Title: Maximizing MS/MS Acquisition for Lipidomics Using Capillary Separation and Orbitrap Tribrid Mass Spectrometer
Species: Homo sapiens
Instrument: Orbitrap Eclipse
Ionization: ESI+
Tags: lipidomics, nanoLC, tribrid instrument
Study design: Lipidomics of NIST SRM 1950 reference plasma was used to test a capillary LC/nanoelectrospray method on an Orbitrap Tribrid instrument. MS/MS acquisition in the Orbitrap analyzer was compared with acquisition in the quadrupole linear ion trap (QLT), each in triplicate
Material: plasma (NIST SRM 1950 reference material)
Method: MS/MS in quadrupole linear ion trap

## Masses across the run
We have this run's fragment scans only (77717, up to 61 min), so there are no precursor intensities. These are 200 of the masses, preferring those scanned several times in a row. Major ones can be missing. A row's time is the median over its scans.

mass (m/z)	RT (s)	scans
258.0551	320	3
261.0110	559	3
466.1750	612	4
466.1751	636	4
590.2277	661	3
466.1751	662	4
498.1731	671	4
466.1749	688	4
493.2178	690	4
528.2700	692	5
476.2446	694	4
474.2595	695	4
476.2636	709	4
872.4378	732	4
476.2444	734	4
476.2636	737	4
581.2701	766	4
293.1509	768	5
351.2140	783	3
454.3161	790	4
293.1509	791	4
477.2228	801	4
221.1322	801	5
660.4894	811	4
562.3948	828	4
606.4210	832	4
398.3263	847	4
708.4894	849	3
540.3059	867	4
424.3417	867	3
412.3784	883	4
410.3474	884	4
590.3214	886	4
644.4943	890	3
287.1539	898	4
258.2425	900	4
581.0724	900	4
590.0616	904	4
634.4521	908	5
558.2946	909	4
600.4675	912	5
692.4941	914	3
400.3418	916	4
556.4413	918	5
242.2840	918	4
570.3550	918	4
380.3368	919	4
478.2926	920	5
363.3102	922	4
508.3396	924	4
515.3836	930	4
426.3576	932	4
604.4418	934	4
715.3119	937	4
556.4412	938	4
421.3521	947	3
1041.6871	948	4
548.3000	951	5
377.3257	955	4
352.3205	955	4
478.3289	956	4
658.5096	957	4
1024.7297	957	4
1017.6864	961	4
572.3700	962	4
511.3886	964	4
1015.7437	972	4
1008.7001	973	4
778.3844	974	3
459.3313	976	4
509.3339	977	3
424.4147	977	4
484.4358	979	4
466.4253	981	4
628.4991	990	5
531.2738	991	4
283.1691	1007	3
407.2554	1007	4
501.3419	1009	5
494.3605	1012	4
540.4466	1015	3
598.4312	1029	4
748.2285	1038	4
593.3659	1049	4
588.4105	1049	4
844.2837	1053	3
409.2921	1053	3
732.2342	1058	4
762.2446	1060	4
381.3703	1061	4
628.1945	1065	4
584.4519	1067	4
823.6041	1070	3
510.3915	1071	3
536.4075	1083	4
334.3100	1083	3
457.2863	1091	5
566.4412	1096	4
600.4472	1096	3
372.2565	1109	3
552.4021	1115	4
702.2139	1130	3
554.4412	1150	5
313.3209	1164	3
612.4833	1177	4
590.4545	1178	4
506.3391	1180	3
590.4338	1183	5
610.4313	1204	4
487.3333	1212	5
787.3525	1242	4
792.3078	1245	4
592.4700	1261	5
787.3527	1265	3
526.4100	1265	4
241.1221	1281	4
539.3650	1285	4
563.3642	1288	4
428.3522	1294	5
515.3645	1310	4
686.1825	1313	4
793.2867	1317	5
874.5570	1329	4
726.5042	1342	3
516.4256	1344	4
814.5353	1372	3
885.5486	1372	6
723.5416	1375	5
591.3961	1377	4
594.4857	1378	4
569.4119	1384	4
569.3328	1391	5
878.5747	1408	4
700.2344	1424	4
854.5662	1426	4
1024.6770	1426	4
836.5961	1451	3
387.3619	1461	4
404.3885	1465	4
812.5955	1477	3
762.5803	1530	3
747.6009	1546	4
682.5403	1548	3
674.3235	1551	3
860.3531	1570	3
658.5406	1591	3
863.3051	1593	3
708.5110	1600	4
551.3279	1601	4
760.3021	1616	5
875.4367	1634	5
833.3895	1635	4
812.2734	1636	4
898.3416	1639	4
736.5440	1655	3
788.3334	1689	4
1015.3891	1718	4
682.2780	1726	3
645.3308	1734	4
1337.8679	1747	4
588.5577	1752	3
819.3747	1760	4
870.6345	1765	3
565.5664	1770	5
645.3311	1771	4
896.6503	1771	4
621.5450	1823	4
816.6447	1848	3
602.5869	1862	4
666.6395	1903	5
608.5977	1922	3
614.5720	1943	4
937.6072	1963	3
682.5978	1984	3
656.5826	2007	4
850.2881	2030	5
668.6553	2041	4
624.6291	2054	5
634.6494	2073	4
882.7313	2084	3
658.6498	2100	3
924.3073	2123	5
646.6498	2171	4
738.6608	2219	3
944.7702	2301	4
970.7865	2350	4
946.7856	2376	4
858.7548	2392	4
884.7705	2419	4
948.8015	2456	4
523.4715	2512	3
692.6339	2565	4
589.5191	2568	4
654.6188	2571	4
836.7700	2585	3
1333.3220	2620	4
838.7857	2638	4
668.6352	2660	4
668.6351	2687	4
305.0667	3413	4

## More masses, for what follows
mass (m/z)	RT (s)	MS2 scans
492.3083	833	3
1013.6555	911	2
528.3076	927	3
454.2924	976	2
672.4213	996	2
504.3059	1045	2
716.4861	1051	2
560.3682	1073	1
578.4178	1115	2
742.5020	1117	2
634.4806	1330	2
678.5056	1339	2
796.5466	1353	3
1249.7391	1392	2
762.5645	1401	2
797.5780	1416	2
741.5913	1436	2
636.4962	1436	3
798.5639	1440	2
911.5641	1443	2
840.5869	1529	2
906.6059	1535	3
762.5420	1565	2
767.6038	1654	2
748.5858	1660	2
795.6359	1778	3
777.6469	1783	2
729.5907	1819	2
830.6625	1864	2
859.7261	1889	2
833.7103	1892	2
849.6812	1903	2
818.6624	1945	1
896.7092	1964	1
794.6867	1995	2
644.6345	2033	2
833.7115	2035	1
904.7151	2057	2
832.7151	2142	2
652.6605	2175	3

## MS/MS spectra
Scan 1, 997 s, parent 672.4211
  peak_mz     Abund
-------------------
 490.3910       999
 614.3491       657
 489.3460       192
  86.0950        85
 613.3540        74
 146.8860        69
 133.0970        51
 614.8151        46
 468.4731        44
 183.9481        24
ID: Probably PC 25:1;O, C33H64NO9P, as [M+Na]+. Confidence 0.83.

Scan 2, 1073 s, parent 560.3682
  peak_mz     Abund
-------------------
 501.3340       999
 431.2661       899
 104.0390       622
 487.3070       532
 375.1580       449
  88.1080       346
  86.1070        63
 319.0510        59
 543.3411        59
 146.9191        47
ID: Probably PC O-19:0, C27H56NO7P, as [M+Na]+. A better scan would help confirm this. Confidence 0.79.
Assigned peaks:
  501.3340 C27H50O6P+
  543.3411 C27H53NaO7P+ (NH3 lost)

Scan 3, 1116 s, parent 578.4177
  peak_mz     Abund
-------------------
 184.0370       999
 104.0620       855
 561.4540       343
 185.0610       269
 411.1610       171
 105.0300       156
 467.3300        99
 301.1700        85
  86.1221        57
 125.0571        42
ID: Probably LPC 22:1, C30H60NO7P, as [M+H]+. A better scan would help confirm this. Confidence 0.89.
Assigned peaks:
  184.0370 C4H11NO5P+

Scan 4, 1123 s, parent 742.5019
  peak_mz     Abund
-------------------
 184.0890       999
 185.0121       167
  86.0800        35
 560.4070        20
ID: Probably PC 32:4;O, C40H72NO9P, as [M+H]+. A better scan would help confirm this. Confidence 0.73.

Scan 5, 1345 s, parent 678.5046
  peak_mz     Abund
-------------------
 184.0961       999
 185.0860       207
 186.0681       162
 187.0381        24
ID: Probably PC 28:0, C36H72NO8P, as [M+H]+. A better scan would help confirm this. Confidence 0.74.
Assigned peaks:
  184.0961 C9H14NO3+

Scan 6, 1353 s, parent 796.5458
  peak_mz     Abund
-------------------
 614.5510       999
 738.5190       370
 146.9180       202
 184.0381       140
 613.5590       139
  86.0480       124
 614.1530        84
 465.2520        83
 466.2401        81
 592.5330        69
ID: [M+Na]+ of PC 34:2;O, C42H80NO9P. A better scan would help confirm this. Confidence 0.91.
Assigned peaks:
  184.0381 C11H6NO2+
  738.5190 C42H75O8P+•

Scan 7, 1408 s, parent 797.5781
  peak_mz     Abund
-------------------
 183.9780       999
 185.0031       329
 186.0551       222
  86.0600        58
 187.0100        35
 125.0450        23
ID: Tentatively the lipid PC 36:5 (C44H78NO8P, [M+NH4]+). A better scan would help confirm this. Confidence 0.58.
Assigned peaks:
  86.0600 C4H8NO+
  186.0551 C11H8NO2+

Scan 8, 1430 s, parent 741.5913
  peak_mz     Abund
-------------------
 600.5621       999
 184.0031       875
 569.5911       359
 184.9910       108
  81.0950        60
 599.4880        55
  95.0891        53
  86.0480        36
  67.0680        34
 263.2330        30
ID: Tentatively the lipid PE-Cer 40:3;O2 (C42H81N2O6P, [M+H]+).

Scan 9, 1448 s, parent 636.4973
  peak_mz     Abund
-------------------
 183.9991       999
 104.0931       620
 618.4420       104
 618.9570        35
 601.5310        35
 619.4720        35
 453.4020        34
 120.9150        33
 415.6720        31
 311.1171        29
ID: Tentatively the lipid PC O-26:0 (C34H70NO7P, [M+H]+). A better scan would help confirm this. Confidence 0.69.
Assigned peaks:
  183.9991 C3H7NO6P+

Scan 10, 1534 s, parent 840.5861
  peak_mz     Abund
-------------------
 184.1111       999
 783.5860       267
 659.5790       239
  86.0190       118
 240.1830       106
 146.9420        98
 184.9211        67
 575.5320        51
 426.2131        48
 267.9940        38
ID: Probably PC O-40:7, C48H84NO7P, as [M+Na]+. This ion alone may not settle the call. Confidence 0.74.
Assigned peaks:
  184.1111 C13H14N+
  783.5860 C46H83NNaO5P+•

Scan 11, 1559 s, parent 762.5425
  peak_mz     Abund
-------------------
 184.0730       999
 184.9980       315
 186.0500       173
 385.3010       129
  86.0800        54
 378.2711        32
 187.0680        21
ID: [M+H]+ of PC O-36:7, C44H76NO7P (rule-based lipid annotation). Only the total of carbons and double bonds is known.
Assigned peaks:
  184.0730 C5H15NO4P+

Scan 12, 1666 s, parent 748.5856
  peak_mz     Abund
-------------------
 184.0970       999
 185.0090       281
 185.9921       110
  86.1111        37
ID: Probably PC 33:0, C41H82NO8P, as [M+H]+. A better scan would help confirm this. Confidence 0.77.
Assigned peaks:
  184.0970 C9H14NO3+

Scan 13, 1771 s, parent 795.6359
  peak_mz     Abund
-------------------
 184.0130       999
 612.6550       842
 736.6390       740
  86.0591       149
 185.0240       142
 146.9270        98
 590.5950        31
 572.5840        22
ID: Probably SM 39:1;O2, C44H89N2O6P, as [M+Na]+. This ion alone may not settle the call. Confidence 0.83.
Assigned peaks:
  86.0591 C4H8NO+
  184.0130 C5H8NNaO3P+

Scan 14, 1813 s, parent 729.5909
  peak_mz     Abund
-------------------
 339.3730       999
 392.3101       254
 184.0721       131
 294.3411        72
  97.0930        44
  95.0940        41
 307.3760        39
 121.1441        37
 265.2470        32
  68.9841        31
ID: Probably SM 36:2;O2, C41H81N2O6P, as [M+H]+. Confidence 0.74.
Assigned peaks:
  184.0721 C5H15NO4P+
  339.3730 C22H47N2+

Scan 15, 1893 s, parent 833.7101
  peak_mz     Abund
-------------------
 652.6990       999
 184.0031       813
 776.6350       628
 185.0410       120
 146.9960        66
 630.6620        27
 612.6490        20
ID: Tentatively the lipid SM 42:0;O3 (C47H97N2O7P, [M+H]+). A better scan would help confirm this. Confidence 0.68.

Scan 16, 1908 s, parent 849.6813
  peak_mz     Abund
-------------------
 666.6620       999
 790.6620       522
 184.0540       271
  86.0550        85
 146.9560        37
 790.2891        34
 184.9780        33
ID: [M+Na]+ of SM 43:2;O2, C48H95N2O6P. A better scan would help confirm this. Confidence 0.92.

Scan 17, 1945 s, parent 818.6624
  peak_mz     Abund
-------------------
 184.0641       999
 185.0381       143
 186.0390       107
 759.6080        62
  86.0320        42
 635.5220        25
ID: Tentatively the lipid PC 38:0 (C46H92NO8P, [M+H]+). Confidence 0.55.
Assigned peaks:
  186.0390 C7H8NO5+

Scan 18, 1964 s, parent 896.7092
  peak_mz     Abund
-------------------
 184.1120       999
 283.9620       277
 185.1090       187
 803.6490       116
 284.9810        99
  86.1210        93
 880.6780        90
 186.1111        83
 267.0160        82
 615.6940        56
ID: Tentatively the lipid PC 44:3 (C52H98NO8P, [M+H]+). A better scan would help confirm this. Confidence 0.69.
Assigned peaks:
  184.1120 C13H14N+
  803.6490 C46H92O8P+ (C6H7N lost)
  880.6780 C51H95NO8P+ (CH4 lost)

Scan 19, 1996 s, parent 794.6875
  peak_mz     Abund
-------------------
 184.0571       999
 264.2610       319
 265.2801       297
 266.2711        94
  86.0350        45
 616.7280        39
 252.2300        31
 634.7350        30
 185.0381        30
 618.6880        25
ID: Tentatively the lipid HexCer 42:1;O2 (C48H93NO8, [M+H-H2O]+). Confidence 0.53.

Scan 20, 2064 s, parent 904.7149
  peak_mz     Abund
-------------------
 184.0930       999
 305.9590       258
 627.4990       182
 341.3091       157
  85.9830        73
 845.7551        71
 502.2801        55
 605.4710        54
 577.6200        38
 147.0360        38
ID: Tentatively the lipid PC O-44:3 (C52H100NO7P, [M+Na]+). This ion alone may not settle the call. Confidence 0.63.
Assigned peaks:
  184.0930 C7H15NNaO3+

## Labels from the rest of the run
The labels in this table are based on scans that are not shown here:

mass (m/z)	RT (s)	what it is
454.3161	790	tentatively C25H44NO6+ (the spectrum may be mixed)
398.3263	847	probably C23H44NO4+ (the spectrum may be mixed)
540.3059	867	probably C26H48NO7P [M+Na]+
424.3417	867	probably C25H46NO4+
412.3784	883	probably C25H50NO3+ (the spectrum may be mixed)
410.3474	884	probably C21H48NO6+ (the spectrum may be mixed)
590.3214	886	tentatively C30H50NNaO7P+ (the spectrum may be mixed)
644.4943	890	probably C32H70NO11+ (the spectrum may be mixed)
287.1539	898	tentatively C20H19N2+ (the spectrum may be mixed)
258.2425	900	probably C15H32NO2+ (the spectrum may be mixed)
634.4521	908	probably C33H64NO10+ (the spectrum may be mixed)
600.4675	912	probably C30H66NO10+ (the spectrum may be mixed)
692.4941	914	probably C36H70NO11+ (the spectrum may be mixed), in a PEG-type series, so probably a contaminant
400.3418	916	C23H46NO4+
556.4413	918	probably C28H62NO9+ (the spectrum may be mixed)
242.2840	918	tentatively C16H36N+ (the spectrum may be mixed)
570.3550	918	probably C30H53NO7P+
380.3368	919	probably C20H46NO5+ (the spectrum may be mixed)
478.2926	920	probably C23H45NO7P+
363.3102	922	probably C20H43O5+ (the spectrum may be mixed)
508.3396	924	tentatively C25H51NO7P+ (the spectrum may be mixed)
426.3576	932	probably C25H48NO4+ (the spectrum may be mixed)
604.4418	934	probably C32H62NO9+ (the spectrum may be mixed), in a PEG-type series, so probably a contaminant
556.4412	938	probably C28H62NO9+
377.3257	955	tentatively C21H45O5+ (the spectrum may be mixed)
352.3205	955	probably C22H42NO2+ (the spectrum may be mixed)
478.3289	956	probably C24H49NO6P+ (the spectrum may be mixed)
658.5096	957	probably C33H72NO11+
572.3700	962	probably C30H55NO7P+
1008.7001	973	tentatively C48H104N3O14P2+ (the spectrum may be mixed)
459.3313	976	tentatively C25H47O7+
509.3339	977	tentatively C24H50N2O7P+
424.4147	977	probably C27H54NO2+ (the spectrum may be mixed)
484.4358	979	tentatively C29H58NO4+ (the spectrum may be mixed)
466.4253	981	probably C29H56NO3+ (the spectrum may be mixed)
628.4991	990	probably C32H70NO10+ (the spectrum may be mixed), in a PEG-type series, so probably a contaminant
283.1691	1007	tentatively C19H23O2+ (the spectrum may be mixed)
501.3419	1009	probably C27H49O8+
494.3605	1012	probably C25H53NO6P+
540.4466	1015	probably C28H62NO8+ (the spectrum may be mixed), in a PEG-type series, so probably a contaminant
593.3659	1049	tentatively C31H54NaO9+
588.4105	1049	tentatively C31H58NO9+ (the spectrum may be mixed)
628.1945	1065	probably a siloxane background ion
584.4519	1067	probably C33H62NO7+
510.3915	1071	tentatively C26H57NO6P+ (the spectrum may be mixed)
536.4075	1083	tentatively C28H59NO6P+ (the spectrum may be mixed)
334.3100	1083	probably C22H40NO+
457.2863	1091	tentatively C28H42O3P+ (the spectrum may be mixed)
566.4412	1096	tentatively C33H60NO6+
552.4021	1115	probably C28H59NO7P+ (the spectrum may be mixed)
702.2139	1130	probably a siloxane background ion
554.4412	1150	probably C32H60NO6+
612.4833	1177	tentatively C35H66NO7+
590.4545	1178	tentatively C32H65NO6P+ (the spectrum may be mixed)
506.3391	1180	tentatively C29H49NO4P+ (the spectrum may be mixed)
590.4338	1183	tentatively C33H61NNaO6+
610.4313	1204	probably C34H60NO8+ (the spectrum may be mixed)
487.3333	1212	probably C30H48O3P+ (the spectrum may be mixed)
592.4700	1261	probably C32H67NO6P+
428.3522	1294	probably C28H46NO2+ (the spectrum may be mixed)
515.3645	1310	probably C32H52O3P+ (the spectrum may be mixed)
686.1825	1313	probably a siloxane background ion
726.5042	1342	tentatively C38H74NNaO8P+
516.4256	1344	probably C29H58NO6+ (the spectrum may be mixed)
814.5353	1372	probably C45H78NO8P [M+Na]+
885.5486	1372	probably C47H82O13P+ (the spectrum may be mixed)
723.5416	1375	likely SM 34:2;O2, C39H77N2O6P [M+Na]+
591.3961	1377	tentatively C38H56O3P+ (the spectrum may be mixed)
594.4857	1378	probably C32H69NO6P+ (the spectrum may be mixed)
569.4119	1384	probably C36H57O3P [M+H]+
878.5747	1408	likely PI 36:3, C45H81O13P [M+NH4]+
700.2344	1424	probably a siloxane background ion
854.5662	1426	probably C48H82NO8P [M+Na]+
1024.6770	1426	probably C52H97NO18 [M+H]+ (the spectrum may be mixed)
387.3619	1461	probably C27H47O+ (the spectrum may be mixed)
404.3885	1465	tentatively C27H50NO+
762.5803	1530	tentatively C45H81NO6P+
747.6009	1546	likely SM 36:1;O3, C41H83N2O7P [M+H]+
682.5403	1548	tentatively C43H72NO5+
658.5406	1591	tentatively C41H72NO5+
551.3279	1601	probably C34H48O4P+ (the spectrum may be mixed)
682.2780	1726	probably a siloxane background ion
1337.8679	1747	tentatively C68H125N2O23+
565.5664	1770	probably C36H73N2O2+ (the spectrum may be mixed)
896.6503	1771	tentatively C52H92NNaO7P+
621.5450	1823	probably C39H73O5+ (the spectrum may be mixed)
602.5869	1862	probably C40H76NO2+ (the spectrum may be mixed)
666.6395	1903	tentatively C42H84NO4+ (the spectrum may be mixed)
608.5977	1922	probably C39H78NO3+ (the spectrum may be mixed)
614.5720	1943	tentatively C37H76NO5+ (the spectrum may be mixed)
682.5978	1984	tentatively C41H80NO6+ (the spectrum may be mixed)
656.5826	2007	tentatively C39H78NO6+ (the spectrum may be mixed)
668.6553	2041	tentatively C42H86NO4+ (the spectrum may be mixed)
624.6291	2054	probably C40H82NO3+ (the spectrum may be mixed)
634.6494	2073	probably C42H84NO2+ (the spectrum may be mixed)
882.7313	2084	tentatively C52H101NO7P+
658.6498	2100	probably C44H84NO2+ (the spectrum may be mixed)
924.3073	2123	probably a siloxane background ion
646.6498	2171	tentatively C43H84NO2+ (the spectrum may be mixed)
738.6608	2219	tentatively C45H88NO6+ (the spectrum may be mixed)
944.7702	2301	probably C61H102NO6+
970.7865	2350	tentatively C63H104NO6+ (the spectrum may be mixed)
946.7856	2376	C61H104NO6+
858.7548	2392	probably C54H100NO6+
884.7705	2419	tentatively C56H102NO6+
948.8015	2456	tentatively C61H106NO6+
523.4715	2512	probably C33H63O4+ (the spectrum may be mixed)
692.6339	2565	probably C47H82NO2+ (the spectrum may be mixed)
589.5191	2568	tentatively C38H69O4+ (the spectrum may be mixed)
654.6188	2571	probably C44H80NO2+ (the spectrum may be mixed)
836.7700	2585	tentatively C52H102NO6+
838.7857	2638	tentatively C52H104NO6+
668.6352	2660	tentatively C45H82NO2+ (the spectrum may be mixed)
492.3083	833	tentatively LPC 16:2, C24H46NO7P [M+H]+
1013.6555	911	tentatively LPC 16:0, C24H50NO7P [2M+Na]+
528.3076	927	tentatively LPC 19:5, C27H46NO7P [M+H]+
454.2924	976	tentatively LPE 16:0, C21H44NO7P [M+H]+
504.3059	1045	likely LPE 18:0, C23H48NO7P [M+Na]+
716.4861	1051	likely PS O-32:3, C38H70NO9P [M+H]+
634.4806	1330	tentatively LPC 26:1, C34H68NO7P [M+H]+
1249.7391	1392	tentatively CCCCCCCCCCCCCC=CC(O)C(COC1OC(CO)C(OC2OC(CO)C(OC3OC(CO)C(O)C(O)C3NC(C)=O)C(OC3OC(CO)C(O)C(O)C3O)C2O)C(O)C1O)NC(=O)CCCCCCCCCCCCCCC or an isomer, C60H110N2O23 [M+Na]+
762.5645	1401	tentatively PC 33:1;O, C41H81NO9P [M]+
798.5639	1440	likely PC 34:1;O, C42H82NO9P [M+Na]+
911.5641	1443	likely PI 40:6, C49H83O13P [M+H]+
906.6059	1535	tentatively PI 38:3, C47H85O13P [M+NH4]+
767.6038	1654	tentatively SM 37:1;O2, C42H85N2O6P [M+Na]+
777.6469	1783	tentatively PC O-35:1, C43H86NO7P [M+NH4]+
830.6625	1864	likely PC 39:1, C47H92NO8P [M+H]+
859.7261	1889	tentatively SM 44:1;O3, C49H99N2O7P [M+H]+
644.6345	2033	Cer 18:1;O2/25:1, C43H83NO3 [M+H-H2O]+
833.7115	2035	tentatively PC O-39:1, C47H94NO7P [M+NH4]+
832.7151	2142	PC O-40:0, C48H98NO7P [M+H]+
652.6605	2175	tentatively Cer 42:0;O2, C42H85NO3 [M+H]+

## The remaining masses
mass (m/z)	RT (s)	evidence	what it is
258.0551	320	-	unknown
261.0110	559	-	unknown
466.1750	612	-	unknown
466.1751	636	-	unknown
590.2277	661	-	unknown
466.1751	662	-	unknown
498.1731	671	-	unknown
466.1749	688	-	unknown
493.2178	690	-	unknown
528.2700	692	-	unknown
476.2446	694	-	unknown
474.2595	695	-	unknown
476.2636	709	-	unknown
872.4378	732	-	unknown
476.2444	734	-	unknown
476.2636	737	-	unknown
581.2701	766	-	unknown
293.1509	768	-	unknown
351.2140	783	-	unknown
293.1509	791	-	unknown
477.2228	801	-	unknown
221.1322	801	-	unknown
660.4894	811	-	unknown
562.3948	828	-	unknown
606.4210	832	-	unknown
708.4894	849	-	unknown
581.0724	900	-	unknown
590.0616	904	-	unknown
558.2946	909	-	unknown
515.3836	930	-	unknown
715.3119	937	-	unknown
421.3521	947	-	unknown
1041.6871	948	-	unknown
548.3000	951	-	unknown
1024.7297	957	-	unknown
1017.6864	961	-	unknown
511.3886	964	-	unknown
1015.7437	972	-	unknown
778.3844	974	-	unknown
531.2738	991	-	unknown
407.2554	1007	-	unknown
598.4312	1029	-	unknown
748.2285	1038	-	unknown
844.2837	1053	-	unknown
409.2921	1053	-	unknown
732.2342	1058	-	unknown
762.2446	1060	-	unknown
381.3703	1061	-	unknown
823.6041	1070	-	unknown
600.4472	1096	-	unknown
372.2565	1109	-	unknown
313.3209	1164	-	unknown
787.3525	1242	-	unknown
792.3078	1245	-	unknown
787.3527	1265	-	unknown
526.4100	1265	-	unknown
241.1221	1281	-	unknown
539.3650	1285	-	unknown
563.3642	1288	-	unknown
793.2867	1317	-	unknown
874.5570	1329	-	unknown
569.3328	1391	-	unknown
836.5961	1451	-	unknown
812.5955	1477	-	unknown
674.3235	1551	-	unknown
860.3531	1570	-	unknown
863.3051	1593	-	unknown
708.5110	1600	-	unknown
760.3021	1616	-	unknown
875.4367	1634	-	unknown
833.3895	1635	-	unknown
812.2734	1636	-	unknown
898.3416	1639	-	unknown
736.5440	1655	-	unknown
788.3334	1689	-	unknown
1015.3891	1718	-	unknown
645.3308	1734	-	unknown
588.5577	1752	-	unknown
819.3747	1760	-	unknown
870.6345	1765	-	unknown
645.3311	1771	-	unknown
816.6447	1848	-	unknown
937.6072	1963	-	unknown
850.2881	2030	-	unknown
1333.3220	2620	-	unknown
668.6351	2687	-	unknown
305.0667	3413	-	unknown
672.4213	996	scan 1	likely PC 25:1;O, C33H64NO9P [M+Na]+
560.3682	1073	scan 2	likely PC O-19:0, C27H56NO7P [M+Na]+
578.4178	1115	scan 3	likely LPC 22:1, C30H60NO7P [M+H]+
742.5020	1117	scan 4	likely PC 32:4;O, C40H72NO9P [M+H]+
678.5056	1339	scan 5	likely PC 28:0, C36H72NO8P [M+H]+
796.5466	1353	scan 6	likely PC 34:2;O, C42H80NO9P [M+Na]+
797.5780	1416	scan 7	tentatively PC 36:5, C44H78NO8P [M+NH4]+
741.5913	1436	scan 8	tentatively PE-Cer 40:3;O2, C42H81N2O6P [M+H]+
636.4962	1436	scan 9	tentatively PC O-26:0, C34H70NO7P [M+H]+
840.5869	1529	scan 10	likely PC O-40:7, C48H84NO7P [M+Na]+
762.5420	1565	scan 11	PC O-36:7, C44H76NO7P [M+H]+
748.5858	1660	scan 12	likely PC 33:0, C41H82NO8P [M+H]+
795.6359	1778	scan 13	likely SM 39:1;O2, C44H89N2O6P [M+Na]+
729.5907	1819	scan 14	likely SM 36:2;O2, C41H81N2O6P [M+H]+
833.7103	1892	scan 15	tentatively SM 42:0;O3, C47H97N2O7P [M+H]+
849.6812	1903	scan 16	likely SM 43:2;O2, C48H95N2O6P [M+Na]+
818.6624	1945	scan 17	tentatively PC 38:0, C46H92NO8P [M+H]+
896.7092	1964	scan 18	tentatively PC 44:3, C52H98NO8P [M+H]+
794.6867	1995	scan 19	tentatively HexCer 42:1;O2, C48H93NO8 [M+H-H2O]+
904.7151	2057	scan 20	tentatively PC O-44:3, C52H100NO7P [M+Na]+

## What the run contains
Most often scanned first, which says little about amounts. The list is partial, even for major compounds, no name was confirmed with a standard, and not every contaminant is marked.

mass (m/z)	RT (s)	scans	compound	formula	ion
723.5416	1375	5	likely SM 34:2;O2	C39H77N2O6P	[M+Na]+
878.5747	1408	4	likely PI 36:3	C45H81O13P	[M+NH4]+
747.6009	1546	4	likely SM 36:1;O3	C41H83N2O7P	[M+H]+
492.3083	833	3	tentatively LPC 16:2	C24H46NO7P	[M+H]+
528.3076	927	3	tentatively LPC 19:5	C27H46NO7P	[M+H]+
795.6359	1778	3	likely SM 39:1;O2	C44H89N2O6P	[M+Na]+
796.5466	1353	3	likely PC 34:2;O	C42H80NO9P	[M+Na]+
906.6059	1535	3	tentatively PI 38:3	C47H85O13P	[M+NH4]+
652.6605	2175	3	tentatively Cer 42:0;O2	C42H85NO3	[M+H]+
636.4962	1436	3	tentatively PC O-26:0	C34H70NO7P	[M+H]+
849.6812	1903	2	likely SM 43:2;O2	C48H95N2O6P	[M+Na]+
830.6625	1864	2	likely PC 39:1	C47H92NO8P	[M+H]+
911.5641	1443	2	likely PI 40:6	C49H83O13P	[M+H]+
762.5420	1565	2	PC O-36:7	C44H76NO7P	[M+H]+
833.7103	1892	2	tentatively SM 42:0;O3	C47H97N2O7P	[M+H]+
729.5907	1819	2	likely SM 36:2;O2	C41H81N2O6P	[M+H]+
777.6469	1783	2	tentatively PC O-35:1	C43H86NO7P	[M+NH4]+
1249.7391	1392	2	tentatively CCCCCCCCCCCCCC=CC(O)C(COC1OC(CO)C(OC2OC(CO)C(OC3OC(CO)C(O)C(O)C3NC(C)=O)C(OC3OC(CO)C(O)C(O)C3O)C2O)C(O)C1O)NC(=O)CCCCCCCCCCCCCCC or an isomer	C60H110N2O23	[M+Na]+
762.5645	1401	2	tentatively PC 33:1;O	C41H81NO9P	[M]+
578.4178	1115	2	likely LPC 22:1	C30H60NO7P	[M+H]+
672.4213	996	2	likely PC 25:1;O	C33H64NO9P	[M+Na]+
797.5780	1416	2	tentatively PC 36:5	C44H78NO8P	[M+NH4]+
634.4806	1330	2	tentatively LPC 26:1	C34H68NO7P	[M+H]+
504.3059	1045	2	likely LPE 18:0	C23H48NO7P	[M+Na]+
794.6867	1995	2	tentatively HexCer 42:1;O2	C48H93NO8	[M+H-H2O]+
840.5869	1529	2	likely PC O-40:7	C48H84NO7P	[M+Na]+
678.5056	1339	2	likely PC 28:0	C36H72NO8P	[M+H]+
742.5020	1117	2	likely PC 32:4;O	C40H72NO9P	[M+H]+
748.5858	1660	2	likely PC 33:0	C41H82NO8P	[M+H]+
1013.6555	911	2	tentatively LPC 16:0	C24H50NO7P	[2M+Na]+
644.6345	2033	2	Cer 18:1;O2/25:1	C43H83NO3	[M+H-H2O]+
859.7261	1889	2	tentatively SM 44:1;O3	C49H99N2O7P	[M+H]+
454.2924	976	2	tentatively LPE 16:0	C21H44NO7P	[M+H]+
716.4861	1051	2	likely PS O-32:3	C38H70NO9P	[M+H]+
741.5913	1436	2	tentatively PE-Cer 40:3;O2	C42H81N2O6P	[M+H]+
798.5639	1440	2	likely PC 34:1;O	C42H82NO9P	[M+Na]+
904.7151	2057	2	tentatively PC O-44:3	C52H100NO7P	[M+Na]+
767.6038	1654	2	tentatively SM 37:1;O2	C42H85N2O6P	[M+Na]+
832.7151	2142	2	PC O-40:0	C48H98NO7P	[M+H]+
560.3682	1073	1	likely PC O-19:0	C27H56NO7P	[M+Na]+
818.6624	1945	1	tentatively PC 38:0	C46H92NO8P	[M+H]+
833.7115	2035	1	tentatively PC O-39:1	C47H94NO7P	[M+NH4]+
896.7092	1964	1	tentatively PC 44:3	C52H98NO8P	[M+H]+